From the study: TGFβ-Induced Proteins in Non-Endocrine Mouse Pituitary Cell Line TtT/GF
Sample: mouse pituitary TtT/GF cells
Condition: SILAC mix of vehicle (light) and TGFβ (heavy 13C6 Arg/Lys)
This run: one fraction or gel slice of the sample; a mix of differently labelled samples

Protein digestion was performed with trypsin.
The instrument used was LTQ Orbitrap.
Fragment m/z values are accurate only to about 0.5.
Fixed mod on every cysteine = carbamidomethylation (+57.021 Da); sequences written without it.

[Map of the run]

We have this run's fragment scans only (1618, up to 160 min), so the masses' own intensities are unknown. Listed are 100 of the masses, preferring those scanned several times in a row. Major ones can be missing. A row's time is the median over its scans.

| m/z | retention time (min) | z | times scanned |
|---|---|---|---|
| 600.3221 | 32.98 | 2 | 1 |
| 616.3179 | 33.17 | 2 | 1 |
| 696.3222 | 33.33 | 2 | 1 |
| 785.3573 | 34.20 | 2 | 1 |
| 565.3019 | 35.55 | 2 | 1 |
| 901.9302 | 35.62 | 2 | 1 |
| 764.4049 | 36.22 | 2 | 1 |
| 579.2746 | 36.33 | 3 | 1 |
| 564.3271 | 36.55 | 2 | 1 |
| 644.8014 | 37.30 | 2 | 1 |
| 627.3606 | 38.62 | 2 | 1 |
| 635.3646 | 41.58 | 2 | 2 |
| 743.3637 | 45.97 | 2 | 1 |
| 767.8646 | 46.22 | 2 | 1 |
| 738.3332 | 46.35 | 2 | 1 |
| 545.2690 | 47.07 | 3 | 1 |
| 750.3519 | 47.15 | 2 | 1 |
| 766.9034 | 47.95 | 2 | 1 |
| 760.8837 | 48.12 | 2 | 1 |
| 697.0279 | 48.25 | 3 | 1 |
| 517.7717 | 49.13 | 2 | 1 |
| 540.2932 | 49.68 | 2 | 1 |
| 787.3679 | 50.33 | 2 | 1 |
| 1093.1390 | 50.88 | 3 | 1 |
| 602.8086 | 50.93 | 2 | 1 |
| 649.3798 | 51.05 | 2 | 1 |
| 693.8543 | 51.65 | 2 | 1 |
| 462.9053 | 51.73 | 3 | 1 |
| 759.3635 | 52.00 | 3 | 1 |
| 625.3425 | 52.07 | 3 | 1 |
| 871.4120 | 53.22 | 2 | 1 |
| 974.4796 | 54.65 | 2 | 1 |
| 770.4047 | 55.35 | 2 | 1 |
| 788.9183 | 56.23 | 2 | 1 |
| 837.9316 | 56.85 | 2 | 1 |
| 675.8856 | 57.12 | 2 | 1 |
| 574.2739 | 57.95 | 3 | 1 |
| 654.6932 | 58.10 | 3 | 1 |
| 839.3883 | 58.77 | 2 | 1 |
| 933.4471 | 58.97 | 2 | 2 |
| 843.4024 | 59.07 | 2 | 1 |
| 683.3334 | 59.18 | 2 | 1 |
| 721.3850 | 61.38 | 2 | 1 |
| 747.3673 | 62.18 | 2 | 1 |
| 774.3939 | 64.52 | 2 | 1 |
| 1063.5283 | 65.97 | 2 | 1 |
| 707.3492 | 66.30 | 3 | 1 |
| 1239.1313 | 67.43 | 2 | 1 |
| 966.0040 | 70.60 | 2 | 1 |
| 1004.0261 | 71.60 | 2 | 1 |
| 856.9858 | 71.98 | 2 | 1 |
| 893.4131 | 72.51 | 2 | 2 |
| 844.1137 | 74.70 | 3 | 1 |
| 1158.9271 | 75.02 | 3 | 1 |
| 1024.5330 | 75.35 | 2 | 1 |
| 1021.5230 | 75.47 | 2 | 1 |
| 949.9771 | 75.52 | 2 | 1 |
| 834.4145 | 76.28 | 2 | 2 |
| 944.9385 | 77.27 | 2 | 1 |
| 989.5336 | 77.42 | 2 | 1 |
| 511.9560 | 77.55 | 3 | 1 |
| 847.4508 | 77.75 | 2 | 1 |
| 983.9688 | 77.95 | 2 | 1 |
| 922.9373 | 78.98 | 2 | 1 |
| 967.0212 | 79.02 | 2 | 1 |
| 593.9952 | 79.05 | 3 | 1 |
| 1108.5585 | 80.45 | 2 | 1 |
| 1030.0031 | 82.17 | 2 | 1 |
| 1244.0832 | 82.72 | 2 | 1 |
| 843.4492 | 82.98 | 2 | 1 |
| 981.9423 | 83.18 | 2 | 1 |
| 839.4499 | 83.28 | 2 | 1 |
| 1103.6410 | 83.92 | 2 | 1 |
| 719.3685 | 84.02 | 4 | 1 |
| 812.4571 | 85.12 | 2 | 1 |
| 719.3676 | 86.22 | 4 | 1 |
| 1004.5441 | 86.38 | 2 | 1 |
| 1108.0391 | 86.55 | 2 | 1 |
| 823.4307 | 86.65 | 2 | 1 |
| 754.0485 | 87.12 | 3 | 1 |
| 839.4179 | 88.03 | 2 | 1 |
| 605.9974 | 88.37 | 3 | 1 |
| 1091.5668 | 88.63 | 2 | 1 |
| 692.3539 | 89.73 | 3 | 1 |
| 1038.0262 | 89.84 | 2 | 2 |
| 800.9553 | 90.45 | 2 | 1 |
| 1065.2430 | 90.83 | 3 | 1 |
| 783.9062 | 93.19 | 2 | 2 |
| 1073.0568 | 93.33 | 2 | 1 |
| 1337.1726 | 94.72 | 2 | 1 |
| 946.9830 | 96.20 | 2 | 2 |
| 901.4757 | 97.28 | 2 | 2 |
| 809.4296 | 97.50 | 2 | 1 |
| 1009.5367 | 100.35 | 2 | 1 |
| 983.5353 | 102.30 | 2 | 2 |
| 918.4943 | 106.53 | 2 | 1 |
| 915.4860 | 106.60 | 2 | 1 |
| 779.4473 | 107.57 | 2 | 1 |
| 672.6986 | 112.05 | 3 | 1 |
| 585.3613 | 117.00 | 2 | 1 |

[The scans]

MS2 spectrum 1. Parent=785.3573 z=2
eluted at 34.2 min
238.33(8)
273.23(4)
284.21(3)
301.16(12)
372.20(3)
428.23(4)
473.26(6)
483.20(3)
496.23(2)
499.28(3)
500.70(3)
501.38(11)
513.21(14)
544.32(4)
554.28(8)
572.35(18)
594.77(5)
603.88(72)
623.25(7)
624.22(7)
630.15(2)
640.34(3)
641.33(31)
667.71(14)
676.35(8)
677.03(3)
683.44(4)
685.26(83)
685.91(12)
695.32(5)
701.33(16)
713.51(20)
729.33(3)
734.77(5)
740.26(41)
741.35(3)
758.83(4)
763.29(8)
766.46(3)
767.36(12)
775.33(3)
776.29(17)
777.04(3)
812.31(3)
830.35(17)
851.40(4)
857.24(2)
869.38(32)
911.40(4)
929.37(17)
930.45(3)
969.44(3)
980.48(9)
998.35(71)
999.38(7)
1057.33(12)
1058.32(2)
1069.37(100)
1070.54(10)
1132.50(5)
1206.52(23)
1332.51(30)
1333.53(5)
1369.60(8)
Interpreted peaks: y2 +GR(+6) at 238.33, y4 +CD at 513.21, y5 +Q at 641.33, y6 +V at 740.26, y7 +E at 869.38, y8 +E at 998.35, y9 +A at 1069.37, y10 +H at 1206.52, y10²⁺ at 603.88, y11 +Y at 1369.60, y11²⁺ at 685.26, y12²⁺ +V at 734.77, b4 at 501.38, b5 +A at 572.35, b6 +E at 701.33, b7 +E at 830.35, b8 +V at 929.37, b9 +Q at 1057.33, b11 +CD at 1332.51, y4-NH3 at 496.23, y5-H2O at 623.25, y5-NH3 at 624.22, y7-H2O at 851.40, y8-H2O at 980.48, y11-H2O²⁺ at 676.35, b4-H2O at 483.20, b5-H2O at 554.28, b6-H2O at 683.44, b7-H2O at 812.31, b8-H2O at 911.40, a4 at 473.26, a5 at 544.32, precursor-H2O²⁺ at 776.29, y6+i at 741.35, b8+i at 930.45, y8+i at 999.38, b9+i at 1058.32, y9+i at 1070.54, b11+i at 1333.53
What it could be:
  TVYHAEEVQCDGR(+6), confident, 99%
Protein: Cysteine and glycine-rich protein 2 (Csrp2, P97314)

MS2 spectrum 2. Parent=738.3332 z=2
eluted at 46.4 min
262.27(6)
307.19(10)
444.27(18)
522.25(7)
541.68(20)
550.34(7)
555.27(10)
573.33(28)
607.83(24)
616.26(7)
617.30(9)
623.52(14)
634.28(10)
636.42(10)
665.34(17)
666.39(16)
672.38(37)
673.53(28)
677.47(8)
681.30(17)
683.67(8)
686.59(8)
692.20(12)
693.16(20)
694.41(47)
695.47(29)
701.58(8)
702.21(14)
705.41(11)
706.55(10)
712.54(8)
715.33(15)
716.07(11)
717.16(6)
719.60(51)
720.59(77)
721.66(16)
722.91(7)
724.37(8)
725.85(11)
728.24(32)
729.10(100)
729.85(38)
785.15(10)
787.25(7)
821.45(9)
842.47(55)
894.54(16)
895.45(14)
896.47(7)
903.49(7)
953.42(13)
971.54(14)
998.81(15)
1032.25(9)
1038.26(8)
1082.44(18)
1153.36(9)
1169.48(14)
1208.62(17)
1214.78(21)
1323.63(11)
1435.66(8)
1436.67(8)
Interpreted peaks: y2 +CK at 307.19, y3 +H at 444.27, y4 +E at 573.33, y5 +V at 672.38, y7 +GL at 842.47, y8 +E at 971.54, y9²⁺ +Q at 550.34, y10²⁺ +D at 607.83, y11²⁺ +F at 681.30, b2 +NF at 262.27, b5 +DQE at 634.28, b8 +GLV at 903.49, b10 +EH at 1169.48, b11²⁺ +C at 665.34, y4-H2O at 555.27, b5-H2O at 616.26, b5-NH3 at 617.30, b7-NH3 at 787.25, precursor-H2O²⁺ at 729.10
What it could be:
  NFDQEGLVEHCK, confident, 99%
Protein: E3 ubiquitin-protein ligase RNF114 (Rnf114, Q9ET26)

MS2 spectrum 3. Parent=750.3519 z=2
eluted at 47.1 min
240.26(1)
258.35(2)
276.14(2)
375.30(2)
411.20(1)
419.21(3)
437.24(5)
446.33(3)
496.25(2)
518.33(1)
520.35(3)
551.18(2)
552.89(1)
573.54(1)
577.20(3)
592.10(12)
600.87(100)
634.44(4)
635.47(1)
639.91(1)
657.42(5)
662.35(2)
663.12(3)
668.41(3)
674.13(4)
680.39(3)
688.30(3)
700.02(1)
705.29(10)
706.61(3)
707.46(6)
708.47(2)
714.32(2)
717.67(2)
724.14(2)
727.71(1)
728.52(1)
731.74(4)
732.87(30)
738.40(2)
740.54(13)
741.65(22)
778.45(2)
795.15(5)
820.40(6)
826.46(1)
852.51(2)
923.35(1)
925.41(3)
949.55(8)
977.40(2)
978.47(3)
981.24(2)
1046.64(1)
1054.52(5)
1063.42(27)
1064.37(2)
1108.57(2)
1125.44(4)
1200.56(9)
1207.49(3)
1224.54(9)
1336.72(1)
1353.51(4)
Interpreted peaks: y2 +EK at 276.14, y3 +V at 375.30, y4 +A at 446.33, y5 +M at 577.20, y6 +Q at 705.29, y7 +D at 820.40, y8 +E at 949.55, y9 +N at 1063.42, y10 +H at 1200.56, y10²⁺ at 600.87, y11²⁺ +L at 657.42, b3 +WLH at 437.24, b5 +NE at 680.39, b6 +D at 795.15, b8 +QM at 1054.52, b9 +A at 1125.44, b10 +V at 1224.54, b11 +E at 1353.51, y6-NH3 at 688.30, y10-H2O²⁺ at 592.10, b3-H2O at 419.21, b5-H2O at 662.35, b5-NH3 at 663.12, b10-NH3 at 1207.49, precursor-H2O²⁺ at 741.65, y9+i at 1064.37
What it could be:
  WLHNEDQMAVEK, confident, 99%
Protein: Transaldolase (Taldo1, Q93092)

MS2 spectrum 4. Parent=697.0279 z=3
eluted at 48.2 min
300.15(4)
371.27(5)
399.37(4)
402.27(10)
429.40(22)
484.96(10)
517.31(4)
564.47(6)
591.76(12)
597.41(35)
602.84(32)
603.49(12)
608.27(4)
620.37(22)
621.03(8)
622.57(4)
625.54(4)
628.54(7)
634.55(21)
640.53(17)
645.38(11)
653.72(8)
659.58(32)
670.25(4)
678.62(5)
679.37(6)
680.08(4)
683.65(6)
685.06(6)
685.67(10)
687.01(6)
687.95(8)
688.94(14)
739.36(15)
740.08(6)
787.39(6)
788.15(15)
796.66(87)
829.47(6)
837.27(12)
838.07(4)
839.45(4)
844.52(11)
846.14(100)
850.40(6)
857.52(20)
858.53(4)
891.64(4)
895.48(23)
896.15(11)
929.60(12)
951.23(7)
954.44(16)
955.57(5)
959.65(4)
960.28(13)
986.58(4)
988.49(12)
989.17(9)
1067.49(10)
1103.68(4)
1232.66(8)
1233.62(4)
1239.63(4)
Interpreted peaks: y3 +NIR at 402.27, y4 +D at 517.31, y5 +K at 645.38, y7 +PD at 857.52, y7²⁺ at 429.40, y10²⁺ +PVE at 591.76, y11 +G at 1239.63, y11²⁺ at 620.37, y12²⁺ +H at 688.94, y13²⁺ +T at 739.36, y14²⁺ +N at 796.66, y15²⁺ +V at 846.14, y16²⁺ +V at 895.48, y16³⁺ at 597.41, y17²⁺ +E at 960.28, y17³⁺ at 640.53, y18²⁺ +G at 988.49, y18³⁺ at 659.58, b3 +LGE at 300.15, b4 +V at 399.37, b8 at 850.40, b11 +GPV at 1103.68, b12 +E at 1232.66, b16²⁺ at 844.52, y7-H2O at 839.45, a4 at 371.27, y7+i at 858.53, b12+i at 1233.62
What it could be:
  LGEVVNTHGPVEPDKDNIR, confident, 99%
Protein: Glycylpeptide N-tetradecanoyltransferase 1 (Nmt1, O70310)

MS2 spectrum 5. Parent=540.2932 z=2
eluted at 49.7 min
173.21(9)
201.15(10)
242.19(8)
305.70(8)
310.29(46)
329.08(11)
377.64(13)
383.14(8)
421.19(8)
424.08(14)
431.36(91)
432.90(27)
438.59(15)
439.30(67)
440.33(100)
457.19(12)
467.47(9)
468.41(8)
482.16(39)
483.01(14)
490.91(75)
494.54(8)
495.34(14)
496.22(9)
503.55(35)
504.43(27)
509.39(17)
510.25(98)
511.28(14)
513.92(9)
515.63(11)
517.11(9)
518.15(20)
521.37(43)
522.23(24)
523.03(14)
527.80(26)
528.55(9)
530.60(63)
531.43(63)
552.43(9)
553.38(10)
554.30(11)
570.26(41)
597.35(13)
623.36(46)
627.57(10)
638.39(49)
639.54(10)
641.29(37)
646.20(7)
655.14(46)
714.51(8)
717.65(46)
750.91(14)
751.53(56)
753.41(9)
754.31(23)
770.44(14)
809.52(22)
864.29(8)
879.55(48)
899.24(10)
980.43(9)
Interpreted peaks: y2 +ER(+6) at 310.29, y3 +E at 439.30, y4 +A at 510.25, y5 +L at 623.36, y6 +Q at 751.53, y7 +Q at 879.55, y7²⁺ at 440.33, b2 +SL at 201.15, b3 +Q at 329.08, b4 +Q at 457.19, b5 +L at 570.26, b6 +A at 641.29, b7 +E at 770.44, y3-H2O at 421.19, b5-H2O at 552.43, b5-NH3 at 553.38, b7-NH3 at 753.41, a2 at 173.21, precursor-H2O²⁺ at 531.43, y4+i at 511.28
What it could be:
  SLQQLAEER(+6), confident, 99%
Protein: Spectrin alpha chain, non-erythrocytic 1 (Sptan1, P16546)

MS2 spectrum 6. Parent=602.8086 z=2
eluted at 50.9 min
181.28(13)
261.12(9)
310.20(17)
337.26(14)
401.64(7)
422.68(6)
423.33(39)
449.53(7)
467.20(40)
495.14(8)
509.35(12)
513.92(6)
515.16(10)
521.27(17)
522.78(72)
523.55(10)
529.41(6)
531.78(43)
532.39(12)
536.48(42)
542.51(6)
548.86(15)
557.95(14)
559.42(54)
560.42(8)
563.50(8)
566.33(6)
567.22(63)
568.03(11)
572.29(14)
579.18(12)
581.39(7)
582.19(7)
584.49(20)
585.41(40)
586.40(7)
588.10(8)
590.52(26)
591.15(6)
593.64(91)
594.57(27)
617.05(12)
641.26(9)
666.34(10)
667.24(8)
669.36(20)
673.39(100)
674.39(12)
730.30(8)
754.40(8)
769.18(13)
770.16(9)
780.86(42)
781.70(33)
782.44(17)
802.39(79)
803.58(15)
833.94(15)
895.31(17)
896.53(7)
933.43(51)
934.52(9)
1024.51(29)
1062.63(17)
Interpreted peaks: y1 +R(+6) at 181.28, y2 +E at 310.20, y3 +L at 423.33, y4 +L at 536.48, y5 +H at 673.39, y5²⁺ at 337.26, y6 +E at 802.39, y6²⁺ at 401.64, y7 +M at 933.43, y7²⁺ at 467.20, y8 +E at 1062.63, y8²⁺ at 531.78, y9²⁺ +A at 567.22, b6 at 669.36, b7 +L at 782.44, b8 +L at 895.31, b9 +E at 1024.51, a7 at 754.40, precursor-H2O²⁺ at 593.64, y5+i at 674.39, y6+i at 803.58, y7+i at 934.52
What it could be:
  AAEMEHLLER(+6), confident, 99%
Protein: E3 ubiquitin-protein ligase synoviolin (Syvn1, Q9DBY1)

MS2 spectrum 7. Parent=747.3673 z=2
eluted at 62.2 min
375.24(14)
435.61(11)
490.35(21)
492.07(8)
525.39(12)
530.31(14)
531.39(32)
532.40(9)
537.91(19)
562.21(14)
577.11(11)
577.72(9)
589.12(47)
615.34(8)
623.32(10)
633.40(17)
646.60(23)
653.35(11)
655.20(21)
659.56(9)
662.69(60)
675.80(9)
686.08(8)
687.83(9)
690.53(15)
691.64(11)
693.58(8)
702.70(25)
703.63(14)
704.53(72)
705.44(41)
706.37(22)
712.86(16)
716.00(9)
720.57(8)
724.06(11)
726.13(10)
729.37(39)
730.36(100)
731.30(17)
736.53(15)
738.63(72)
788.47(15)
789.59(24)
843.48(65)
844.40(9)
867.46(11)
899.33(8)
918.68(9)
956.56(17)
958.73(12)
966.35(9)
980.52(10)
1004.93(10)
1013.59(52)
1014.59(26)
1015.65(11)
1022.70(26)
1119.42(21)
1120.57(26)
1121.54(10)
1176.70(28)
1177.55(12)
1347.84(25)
Interpreted peaks: y3 +LDK at 375.24, y4 +D at 490.35, y6 +ES at 706.37, y7 +H at 843.48, y8 +L at 956.56, y9 +G at 1013.59, y10 +Y at 1176.70, y10²⁺ at 589.12, y11²⁺ +F at 662.69, b7 at 788.47, b12 at 1347.84, b6-H2O at 633.40, precursor-H2O²⁺ at 738.63, y7+i at 844.40, y9+i at 1014.59, y10+i at 1177.55
What it could be:
  LGFYGLHESDLDK, confident, 99%
Protein: 2-oxoglutarate dehydrogenase complex component E1 (Ogdh, Q60597)

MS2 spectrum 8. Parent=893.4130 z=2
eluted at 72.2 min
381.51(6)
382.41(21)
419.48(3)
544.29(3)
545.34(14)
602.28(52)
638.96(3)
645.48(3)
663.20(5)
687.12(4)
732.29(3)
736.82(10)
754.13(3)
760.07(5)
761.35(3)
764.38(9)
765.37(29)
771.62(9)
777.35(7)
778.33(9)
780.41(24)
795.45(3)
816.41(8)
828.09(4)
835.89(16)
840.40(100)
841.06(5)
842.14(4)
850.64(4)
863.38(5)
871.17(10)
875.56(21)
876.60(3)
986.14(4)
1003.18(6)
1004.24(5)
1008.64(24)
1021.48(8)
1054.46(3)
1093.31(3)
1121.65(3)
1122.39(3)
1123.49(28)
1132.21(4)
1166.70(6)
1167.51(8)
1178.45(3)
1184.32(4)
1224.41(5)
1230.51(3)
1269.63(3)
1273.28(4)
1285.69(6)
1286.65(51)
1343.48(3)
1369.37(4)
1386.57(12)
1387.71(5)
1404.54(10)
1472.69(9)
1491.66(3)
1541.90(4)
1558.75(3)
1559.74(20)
Interpreted peaks: y3 +SNR(+6) at 382.41, y4 +Y at 545.34, y5 +G at 602.28, y6 +Y at 765.37, y8 +NE at 1008.64, y9 +D at 1123.49, y10 +Y at 1286.65, y11 +W at 1472.69, y11²⁺ at 736.82, y12 +S at 1559.74, y12²⁺ at 780.41, b5 at 663.20, b6 +D at 778.33, b8 +NE at 1021.48, b11 +YGY at 1404.54, b12 +S at 1491.66, y10-NH3 at 1269.63, y12-H2O²⁺ at 771.62, b5-H2O at 645.48, b7-NH3 at 875.56, b9-H2O at 1166.70, b9-NH3 at 1167.51, b10-NH3 at 1224.41, b11-H2O at 1386.57, b7-NH3+i at 876.60
What it could be:
  LISWYDNEYGYSNR(+6), confident, 99%
Protein: Glyceraldehyde-3-phosphate dehydrogenase (Gapdh, P16858)

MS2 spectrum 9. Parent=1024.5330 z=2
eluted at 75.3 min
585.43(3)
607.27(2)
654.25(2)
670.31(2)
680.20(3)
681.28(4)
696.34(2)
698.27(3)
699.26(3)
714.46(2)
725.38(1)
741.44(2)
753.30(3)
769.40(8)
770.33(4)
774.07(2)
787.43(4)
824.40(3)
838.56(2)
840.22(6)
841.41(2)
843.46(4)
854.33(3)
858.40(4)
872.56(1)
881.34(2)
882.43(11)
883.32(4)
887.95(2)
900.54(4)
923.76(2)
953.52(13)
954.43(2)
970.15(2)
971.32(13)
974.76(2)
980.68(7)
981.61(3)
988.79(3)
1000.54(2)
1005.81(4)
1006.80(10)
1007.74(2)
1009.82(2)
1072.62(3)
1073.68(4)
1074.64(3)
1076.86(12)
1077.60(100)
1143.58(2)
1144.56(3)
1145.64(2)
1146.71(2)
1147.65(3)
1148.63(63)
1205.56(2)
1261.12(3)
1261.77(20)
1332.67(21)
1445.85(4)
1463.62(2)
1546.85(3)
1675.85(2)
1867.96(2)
Interpreted peaks: y4 at 585.43, y5 +E at 714.46, y6 +E at 843.46, y7 +H at 980.68, y8 +P at 1077.60, y9 +A at 1148.63, y10 +L at 1261.77, y11 +A at 1332.67, y13 +TL at 1546.85, y14 +E at 1675.85, y14²⁺ at 838.56, y15²⁺ +V at 887.95, b7 at 787.43, b8 +L at 900.54, b16 at 1867.96, y5-H2O at 696.34, b6-H2O at 698.27, b7-H2O at 769.40, b8-H2O at 882.43, b9-H2O at 953.52, b7-H2O+i at 770.33, b8-H2O+i at 883.32, b9-H2O+i at 954.43, y7+i at 981.61
What it could be:
  CLVETLALAPHEEYIQR(+6), confident, 99%
Protein: Protein O-mannosyl-transferase TMTC3 (Tmtc3, Q8BRH0)

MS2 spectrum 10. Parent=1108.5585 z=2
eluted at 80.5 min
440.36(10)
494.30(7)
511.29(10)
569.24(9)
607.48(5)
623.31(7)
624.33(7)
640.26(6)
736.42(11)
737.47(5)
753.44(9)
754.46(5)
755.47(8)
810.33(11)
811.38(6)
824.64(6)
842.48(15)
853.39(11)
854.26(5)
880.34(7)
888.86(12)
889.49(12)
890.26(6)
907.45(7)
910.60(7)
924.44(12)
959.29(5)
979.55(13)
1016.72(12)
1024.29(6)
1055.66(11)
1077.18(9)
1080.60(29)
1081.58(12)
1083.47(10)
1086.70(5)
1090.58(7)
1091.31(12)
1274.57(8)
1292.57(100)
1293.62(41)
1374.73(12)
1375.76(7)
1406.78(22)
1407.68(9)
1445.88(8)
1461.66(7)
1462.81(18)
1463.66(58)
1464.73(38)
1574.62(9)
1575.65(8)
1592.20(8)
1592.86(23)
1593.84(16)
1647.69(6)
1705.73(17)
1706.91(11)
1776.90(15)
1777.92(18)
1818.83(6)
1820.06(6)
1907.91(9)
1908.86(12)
Interpreted peaks: y4 at 440.36, y5 +E at 569.24, y6 +W at 755.47, y7 +S at 842.48, y8 +H at 979.55, y9 +T at 1080.60, y11 +PD at 1292.57, y12 +N at 1406.78, y13 +G at 1463.66, y14 +E at 1592.86, y15 +L at 1705.73, y15²⁺ at 853.39, y16 +L at 1818.83, y18²⁺ +NV at 1016.72, b5 at 511.29, b6 +L at 624.33, b7 +E at 753.44, b8 +G at 810.33, b9 +N at 924.44, b13 at 1374.73, b14 +S at 1461.66, b15 +W at 1647.69, b16 +E at 1776.90, b17 +M at 1907.91, y11-H2O at 1274.57, b5-NH3 at 494.30, b6-NH3 at 607.48, b7-NH3 at 736.42, b9-NH3 at 907.45, b7+i at 754.46, b8+i at 811.38, y9+i at 1081.58, y11+i at 1293.62, b13+i at 1375.76, y12+i at 1407.68, y13+i at 1464.73, y14+i at 1593.84, y15+i at 1706.91, b16+i at 1777.92, b17+i at 1908.86
What it could be:
  AINVLLEGNPDTHSWEMVGK(+6), confident, 99%
Protein: Ubiquitin-associated protein 2-like (Ubap2l, Q80X50)

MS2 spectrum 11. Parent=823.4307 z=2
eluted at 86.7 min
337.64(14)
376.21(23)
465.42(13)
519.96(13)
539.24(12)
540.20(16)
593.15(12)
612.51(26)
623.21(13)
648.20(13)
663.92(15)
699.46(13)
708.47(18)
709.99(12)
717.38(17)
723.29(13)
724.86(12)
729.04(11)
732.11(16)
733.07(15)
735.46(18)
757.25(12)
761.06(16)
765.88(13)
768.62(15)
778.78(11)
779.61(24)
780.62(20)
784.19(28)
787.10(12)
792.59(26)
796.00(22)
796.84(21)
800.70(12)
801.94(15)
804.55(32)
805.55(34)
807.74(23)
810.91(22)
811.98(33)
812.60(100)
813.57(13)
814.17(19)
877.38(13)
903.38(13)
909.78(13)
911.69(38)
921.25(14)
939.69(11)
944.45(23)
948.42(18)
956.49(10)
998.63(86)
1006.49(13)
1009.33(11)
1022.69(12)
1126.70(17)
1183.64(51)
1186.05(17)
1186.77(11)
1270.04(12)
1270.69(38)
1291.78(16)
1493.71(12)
Interpreted peaks: y4 at 465.42, y5 +F at 612.51, y7 +SL at 812.60, y8 +V at 911.69, y9 +S at 998.63, y10 +Q at 1126.70, y11 +G at 1183.64, y12 +S at 1270.69, b3 +DPY at 376.21, b6 +SGQ at 648.20, b7 +S at 735.46, b14 at 1493.71, b9-H2O at 903.38, b12-H2O at 1291.78, y6-NH3 or y13-H2O²⁺ at 708.47, b7-H2O or y13²⁺ at 717.38, y7+i at 813.57
What it could be:
  DPYSGQSVSLFQALK(+6), confident, 99%
Protein: Plectin (Plec, Q9QXS1)

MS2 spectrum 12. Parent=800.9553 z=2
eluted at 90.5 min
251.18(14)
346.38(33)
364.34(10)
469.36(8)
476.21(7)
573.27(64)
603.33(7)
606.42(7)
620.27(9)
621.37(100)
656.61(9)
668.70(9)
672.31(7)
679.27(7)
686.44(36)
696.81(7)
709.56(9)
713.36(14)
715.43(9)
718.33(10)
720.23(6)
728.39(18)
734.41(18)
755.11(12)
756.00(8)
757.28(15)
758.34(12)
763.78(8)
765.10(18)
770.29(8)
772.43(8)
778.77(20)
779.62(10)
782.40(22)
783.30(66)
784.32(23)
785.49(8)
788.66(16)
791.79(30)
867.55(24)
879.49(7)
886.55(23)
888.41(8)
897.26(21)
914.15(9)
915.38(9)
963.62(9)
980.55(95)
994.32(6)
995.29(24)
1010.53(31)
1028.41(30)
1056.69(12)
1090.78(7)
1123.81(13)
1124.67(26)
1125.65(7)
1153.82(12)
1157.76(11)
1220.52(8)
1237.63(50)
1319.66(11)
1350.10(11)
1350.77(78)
Interpreted peaks: y5 at 621.37, y6 +I at 734.41, y9 +ENF at 1124.67, y10 +I at 1237.63, y11 +I at 1350.77, b2 +HL at 251.18, b3 +I at 364.34, b5 +IE at 606.42, b7 +NF at 867.55, b8 +I at 980.55, b11 +PLE at 1319.66, y5-H2O at 603.33, y10-NH3 at 1220.52, b8-NH3 at 963.62, precursor-H2O²⁺ at 791.79, y9+i at 1125.65
What it could be:
  HLIIENFIPLEEK(+6), confident, 99%
Protein: Kinesin-like protein KIF3B (Kif3b, Q61771)

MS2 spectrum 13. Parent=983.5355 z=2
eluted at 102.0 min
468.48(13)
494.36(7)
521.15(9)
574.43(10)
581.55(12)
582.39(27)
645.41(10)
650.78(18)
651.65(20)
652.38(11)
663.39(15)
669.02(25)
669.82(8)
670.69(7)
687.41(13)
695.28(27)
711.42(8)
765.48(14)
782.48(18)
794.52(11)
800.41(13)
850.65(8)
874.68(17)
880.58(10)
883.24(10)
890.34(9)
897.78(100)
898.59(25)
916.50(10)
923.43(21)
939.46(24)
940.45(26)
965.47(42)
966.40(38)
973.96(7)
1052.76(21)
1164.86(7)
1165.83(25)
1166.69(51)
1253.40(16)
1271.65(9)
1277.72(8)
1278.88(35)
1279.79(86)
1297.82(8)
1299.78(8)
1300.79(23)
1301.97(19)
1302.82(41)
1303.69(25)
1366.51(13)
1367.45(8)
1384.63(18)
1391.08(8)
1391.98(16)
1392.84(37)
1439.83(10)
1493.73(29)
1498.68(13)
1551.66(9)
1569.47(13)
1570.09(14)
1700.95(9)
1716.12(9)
Interpreted peaks: y4 at 468.48, y5 +N at 582.39, y6 +L at 695.28, y7 +V at 794.52, y8 +E at 923.43, y9 +E at 1052.76, y10 +N at 1166.69, y11 +I at 1279.79, y12 +I at 1392.84, y13 +T at 1493.73, b6 at 574.43, b7 +I at 687.41, b8 +I at 800.41, b12 at 1271.65, b13 +L at 1384.63, b14 +N at 1498.68, b16 +AM at 1700.95, b8-H2O at 782.48
What it could be:
  SLSNATIINEEVLNAMLK(+6), confident, 99%
Protein: Signal recognition particle subunit SRP54 (Srp54, P14576)

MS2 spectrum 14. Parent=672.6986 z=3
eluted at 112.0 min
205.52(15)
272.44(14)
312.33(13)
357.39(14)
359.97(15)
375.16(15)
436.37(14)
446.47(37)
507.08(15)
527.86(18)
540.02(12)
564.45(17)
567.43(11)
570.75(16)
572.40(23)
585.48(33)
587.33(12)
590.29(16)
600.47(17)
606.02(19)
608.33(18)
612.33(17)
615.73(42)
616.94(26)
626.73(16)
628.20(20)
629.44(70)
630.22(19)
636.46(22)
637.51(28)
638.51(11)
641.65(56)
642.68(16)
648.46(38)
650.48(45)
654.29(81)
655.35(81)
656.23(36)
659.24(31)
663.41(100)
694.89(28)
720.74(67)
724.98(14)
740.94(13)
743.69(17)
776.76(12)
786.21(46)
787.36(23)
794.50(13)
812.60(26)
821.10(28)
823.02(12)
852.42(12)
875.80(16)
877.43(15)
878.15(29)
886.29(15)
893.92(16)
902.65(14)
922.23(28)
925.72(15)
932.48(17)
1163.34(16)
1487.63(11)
Interpreted peaks: y3 +EAR at 375.16, y4 +A at 446.47, y16²⁺ at 852.42, y17²⁺ +T at 902.65, b6 at 585.48, b8 +VQ at 812.60, b12²⁺ at 650.48, b15²⁺ +SAL at 786.21, b17²⁺ +AE at 886.29, b6-H2O at 567.43, b8-H2O at 794.50, b12-H2O²⁺ at 641.65, b14-H2O²⁺ at 720.74
What it could be:
  VLTVTAVQENLMSALAEAR, probable, 90%
Protein: Trifunctional purine biosynthetic protein adenosine-3 (Gart, Q64737)

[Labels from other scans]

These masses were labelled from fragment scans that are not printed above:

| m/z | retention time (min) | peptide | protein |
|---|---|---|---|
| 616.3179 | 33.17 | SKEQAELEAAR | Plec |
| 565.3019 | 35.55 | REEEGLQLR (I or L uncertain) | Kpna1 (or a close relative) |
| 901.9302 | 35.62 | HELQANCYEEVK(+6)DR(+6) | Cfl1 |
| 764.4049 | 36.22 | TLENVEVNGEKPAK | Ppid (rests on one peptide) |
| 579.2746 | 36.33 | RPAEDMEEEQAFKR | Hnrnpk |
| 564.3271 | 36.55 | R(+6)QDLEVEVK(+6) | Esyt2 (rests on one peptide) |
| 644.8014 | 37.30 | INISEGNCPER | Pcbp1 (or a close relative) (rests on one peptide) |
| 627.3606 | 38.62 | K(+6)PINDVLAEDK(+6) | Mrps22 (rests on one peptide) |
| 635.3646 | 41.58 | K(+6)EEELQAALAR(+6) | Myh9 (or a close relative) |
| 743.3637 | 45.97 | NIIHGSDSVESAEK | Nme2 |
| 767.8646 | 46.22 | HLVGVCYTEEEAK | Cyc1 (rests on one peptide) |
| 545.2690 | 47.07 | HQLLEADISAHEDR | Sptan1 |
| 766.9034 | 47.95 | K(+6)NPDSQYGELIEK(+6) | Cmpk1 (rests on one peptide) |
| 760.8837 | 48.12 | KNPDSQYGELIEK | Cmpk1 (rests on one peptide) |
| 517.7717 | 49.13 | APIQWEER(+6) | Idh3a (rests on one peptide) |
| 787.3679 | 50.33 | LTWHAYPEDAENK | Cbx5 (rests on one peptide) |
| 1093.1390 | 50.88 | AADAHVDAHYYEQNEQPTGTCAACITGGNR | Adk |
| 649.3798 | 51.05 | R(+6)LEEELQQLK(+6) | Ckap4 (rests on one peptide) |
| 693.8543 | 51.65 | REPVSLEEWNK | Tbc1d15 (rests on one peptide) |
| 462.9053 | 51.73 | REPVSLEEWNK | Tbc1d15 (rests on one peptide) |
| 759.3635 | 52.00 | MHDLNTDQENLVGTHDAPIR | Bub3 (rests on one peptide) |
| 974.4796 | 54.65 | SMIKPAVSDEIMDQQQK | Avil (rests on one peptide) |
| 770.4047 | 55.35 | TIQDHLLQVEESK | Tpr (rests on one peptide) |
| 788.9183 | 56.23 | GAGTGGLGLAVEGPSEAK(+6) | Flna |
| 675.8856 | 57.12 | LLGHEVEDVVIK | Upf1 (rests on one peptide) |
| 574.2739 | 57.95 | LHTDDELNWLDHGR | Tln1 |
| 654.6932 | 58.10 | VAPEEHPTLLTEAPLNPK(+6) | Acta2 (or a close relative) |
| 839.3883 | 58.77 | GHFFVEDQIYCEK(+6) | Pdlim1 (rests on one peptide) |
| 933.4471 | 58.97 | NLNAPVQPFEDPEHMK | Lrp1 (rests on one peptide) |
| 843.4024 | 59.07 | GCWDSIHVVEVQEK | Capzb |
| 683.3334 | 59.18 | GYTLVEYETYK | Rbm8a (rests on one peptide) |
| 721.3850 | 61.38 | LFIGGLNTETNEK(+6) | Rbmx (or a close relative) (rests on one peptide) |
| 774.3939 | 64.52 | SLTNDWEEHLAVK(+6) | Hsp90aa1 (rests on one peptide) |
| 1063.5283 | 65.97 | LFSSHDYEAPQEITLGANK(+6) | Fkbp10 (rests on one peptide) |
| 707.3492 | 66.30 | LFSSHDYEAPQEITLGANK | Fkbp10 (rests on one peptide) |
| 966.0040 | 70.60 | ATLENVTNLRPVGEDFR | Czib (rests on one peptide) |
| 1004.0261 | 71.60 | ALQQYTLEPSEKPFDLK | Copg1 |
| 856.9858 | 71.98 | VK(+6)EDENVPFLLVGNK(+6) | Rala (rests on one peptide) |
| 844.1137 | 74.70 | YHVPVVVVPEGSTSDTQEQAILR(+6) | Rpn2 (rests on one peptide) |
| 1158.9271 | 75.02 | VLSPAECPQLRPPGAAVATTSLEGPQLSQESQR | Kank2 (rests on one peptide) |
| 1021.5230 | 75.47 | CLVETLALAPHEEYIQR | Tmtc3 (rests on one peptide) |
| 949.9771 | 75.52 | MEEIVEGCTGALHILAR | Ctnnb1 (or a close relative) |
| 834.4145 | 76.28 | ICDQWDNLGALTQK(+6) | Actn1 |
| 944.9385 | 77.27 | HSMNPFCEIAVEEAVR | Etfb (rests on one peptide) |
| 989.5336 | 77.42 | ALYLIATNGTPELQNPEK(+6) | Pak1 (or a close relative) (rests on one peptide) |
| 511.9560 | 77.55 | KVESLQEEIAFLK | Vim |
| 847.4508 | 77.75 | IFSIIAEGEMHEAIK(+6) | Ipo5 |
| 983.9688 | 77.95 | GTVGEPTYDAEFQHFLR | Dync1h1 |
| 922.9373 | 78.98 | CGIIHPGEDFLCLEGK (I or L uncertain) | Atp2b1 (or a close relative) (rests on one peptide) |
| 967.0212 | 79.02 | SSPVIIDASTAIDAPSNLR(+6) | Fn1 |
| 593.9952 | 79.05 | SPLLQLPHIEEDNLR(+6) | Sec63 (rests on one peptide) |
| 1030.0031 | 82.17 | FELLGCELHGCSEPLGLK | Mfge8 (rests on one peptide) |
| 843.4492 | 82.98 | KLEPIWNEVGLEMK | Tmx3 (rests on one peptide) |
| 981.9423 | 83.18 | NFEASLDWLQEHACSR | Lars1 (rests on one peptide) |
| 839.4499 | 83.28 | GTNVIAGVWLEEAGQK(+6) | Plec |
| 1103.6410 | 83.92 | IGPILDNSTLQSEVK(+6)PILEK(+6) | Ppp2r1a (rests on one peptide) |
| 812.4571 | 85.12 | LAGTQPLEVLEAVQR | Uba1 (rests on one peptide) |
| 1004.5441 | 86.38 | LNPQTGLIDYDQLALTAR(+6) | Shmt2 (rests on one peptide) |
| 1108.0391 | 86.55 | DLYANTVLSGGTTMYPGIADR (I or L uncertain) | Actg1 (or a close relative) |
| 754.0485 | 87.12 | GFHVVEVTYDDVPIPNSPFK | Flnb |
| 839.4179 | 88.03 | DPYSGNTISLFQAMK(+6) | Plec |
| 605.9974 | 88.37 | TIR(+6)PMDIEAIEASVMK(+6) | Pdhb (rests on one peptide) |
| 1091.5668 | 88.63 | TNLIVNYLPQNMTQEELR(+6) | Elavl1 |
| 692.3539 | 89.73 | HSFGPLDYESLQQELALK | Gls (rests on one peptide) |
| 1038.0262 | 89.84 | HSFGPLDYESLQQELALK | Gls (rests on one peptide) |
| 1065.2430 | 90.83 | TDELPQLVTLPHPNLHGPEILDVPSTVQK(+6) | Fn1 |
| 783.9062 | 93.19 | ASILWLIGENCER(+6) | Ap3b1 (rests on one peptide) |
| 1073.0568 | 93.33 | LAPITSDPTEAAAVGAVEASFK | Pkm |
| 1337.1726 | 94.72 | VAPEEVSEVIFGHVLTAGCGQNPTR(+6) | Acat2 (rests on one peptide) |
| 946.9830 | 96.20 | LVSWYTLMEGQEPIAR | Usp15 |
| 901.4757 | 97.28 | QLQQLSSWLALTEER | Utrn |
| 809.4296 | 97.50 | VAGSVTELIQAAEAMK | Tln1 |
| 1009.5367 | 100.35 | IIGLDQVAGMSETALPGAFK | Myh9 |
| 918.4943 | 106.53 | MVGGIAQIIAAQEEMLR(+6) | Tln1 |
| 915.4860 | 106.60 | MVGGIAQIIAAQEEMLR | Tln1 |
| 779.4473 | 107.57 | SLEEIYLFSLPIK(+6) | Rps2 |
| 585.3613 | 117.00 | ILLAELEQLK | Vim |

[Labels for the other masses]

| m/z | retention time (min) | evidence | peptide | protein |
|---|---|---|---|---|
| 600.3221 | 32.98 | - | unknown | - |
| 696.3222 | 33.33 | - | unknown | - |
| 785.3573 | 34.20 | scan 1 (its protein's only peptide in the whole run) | TVYHAEEVQCDGR(+6) | Csrp2 (rests on one peptide) |
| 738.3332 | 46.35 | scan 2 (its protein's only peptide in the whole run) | NFDQEGLVEHCK | Rnf114 (rests on one peptide) |
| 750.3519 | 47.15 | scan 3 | WLHNEDQMAVEK | Taldo1 |
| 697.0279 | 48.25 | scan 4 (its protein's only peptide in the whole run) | LGEVVNTHGPVEPDKDNIR | Nmt1 (rests on one peptide) |
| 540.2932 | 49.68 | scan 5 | SLQQLAEER(+6) | Sptan1 |
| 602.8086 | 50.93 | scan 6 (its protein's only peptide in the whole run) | AAEMEHLLER(+6) | Syvn1 (rests on one peptide) |
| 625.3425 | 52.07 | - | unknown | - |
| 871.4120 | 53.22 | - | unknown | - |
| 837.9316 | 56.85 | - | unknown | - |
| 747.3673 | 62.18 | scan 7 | LGFYGLHESDLDK | Ogdh |
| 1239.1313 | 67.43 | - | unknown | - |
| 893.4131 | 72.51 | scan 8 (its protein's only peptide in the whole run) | LISWYDNEYGYSNR(+6) | Gapdh (rests on one peptide) |
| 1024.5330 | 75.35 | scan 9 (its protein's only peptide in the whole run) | CLVETLALAPHEEYIQR(+6) | Tmtc3 (rests on one peptide) |
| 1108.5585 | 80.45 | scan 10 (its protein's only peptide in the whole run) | AINVLLEGNPDTHSWEMVGK(+6) | Ubap2l (rests on one peptide) |
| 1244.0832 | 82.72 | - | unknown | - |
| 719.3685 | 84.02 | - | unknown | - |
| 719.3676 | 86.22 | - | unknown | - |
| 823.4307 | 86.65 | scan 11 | DPYSGQSVSLFQALK(+6) | Plec |
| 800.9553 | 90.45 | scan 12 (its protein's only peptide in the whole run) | HLIIENFIPLEEK(+6) | Kif3b (rests on one peptide) |
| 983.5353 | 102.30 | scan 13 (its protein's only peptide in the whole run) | SLSNATIINEEVLNAMLK(+6) | Srp54 (rests on one peptide) |
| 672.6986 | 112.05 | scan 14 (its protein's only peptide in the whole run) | VLTVTAVQENLMSALAEAR | Gart (rests on one peptide) |

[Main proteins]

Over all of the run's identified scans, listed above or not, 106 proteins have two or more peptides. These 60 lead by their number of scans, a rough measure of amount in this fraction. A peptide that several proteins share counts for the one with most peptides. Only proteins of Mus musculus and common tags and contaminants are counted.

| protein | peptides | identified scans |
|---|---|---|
| Actin, cytoplasmic 2 (Actg1, P63260) (or a close relative) | 4 | 205 |
| Vimentin (Vim, P20152) | 5 | 56 |
| Alpha-enolase (Eno1, P17182) | 3 | 46 |
| Plectin (Plec, Q9QXS1) | 13 | 24 |
| Filamin-A (Flna, Q8BTM8) | 8 | 16 |
| Fibronectin (Fn1, P11276) | 8 | 15 |
| Cofilin-1 (Cfl1, P18760) | 3 | 15 |
| Serpin H1 (Serpinh1, P19324) | 3 | 15 |
| Myosin-9 (Myh9, Q8VDD5) | 5 | 13 |
| Talin-1 (Tln1, P26039) | 6 | 12 |
| Filamin-B (Flnb, Q80X90) | 5 | 12 |
| Actin, aortic smooth muscle (Acta2, P62737) (or a close relative) | 3 | 11 |
| Heat shock protein HSP 90-beta (Hsp90ab1, P11499) | 4 | 9 |
| Endoplasmic reticulum chaperone BiP (Hspa5, P20029) | 6 | 8 |
| Cytoplasmic dynein 1 heavy chain 1 (Dync1h1, Q9JHU4) | 5 | 7 |
| Spectrin alpha chain, non-erythrocytic 1 (Sptan1, P16546) | 5 | 7 |
| Kinectin (Ktn1, Q61595) | 4 | 7 |
| Coatomer subunit gamma-1 (Copg1, Q9QZE5) | 4 | 7 |
| 26S proteasome non-ATPase regulatory subunit 2 (Psmd2, Q8VDM4) | 4 | 7 |
| Annexin A1 (Anxa1, P10107) | 3 | 7 |
| Small ribosomal subunit protein uS8 (Rps15a, P62245) | 2 | 7 |
| Gelsolin (Gsn, P13020) | 3 | 6 |
| Transketolase (Tkt, P40142) | 3 | 6 |
| Endoplasmin (Hsp90b1, P08113) | 3 | 6 |
| 2-oxoglutarate dehydrogenase complex component E1 (Ogdh, Q60597) | 3 | 6 |
| Tubulin alpha-1A chain (Tuba1a, P68369) (or a close relative) | 2 | 6 |
| Catenin beta-1 (Ctnnb1, Q02248) | 2 | 6 |
| Spectrin beta chain, non-erythrocytic 1 (Sptbn1, Q62261) | 4 | 5 |
| Bifunctional glutamate/proline--tRNA ligase (Eprs1, Q8CGC7) | 4 | 5 |
| Polyadenylate-binding protein 1 (Pabpc1, P29341) | 3 | 5 |
| Protein disulfide-isomerase A3 (Pdia3, P27773) | 3 | 5 |
| Band 4.1-like protein 2 (Epb41l2, O70318) | 3 | 5 |
| Annexin A2 (Anxa2, P07356) | 3 | 5 |
| Importin-5 (Ipo5, Q8BKC5) | 2 | 5 |
| AP-2 complex subunit alpha-2 (Ap2a2, P17427) | 2 | 5 |
| Mitochondrial import receptor subunit TOM70 (Tomm70, Q9CZW5) | 2 | 5 |
| Adenosine kinase (Adk, P55264) | 2 | 5 |
| AP-2 complex subunit beta (Ap2b1, Q9DBG3) | 2 | 5 |
| Ubiquitin carboxyl-terminal hydrolase 15 (Usp15, Q8R5H1) | 2 | 5 |
| Vesicle-associated membrane protein-associated protein B (Vapb, Q9QY76) | 2 | 5 |
| Nucleoside diphosphate kinase B (Nme2, Q01768) | 2 | 5 |
| Caldesmon 1 (Cald1, E9QA16) | 2 | 5 |
| Alpha-actinin-1 (Actn1, Q7TPR4) | 4 | 4 |
| Band 4.1-like protein 1 (Epb41l1, Q9Z2H5) | 3 | 4 |
| Alpha-actinin-4 (Actn4, P57780) | 3 | 4 |
| ATP-dependent RNA helicase DDX3X (Ddx3x, Q62167) (or a close relative) | 3 | 4 |
| Ribosome-binding protein 1 (Rrbp1, Q99PL5) | 3 | 4 |
| Keratin, type II cytoskeletal 1 (KRT1, P04264, Homo sapiens), a common contaminant | 3 | 4 |
| AHNAK nucleoprotein (Ahnak, E9Q616) | 3 | 4 |
| ATP-dependent RNA helicase DHX15 (Dhx15, O35286) | 2 | 4 |
| Prelamin-A/C (Lmna, P48678) | 2 | 4 |
| T-complex protein 1 subunit gamma (Cct3, P80318) | 2 | 4 |
| Extended synaptotagmin-1 (Esyt1, Q3U7R1) | 2 | 4 |
| Small ribosomal subunit protein RACK1 (Rack1, P68040) | 2 | 4 |
| Transaldolase (Taldo1, Q93092) | 2 | 4 |
| Splicing factor 3B subunit 2 (Sf3b2, Q3UJB0) | 2 | 4 |
| Ferritin light chain 1 (Ftl1, P29391) | 2 | 4 |
| Bifunctional purine biosynthesis protein ATIC (Atic, Q9CWJ9) | 2 | 4 |
| Eukaryotic translation initiation factor 4 gamma 1 (Eif4g1, Q6NZJ6) | 2 | 4 |
| Delta-1-pyrroline-5-carboxylate synthase (Aldh18a1, Q9Z110) | 2 | 4 |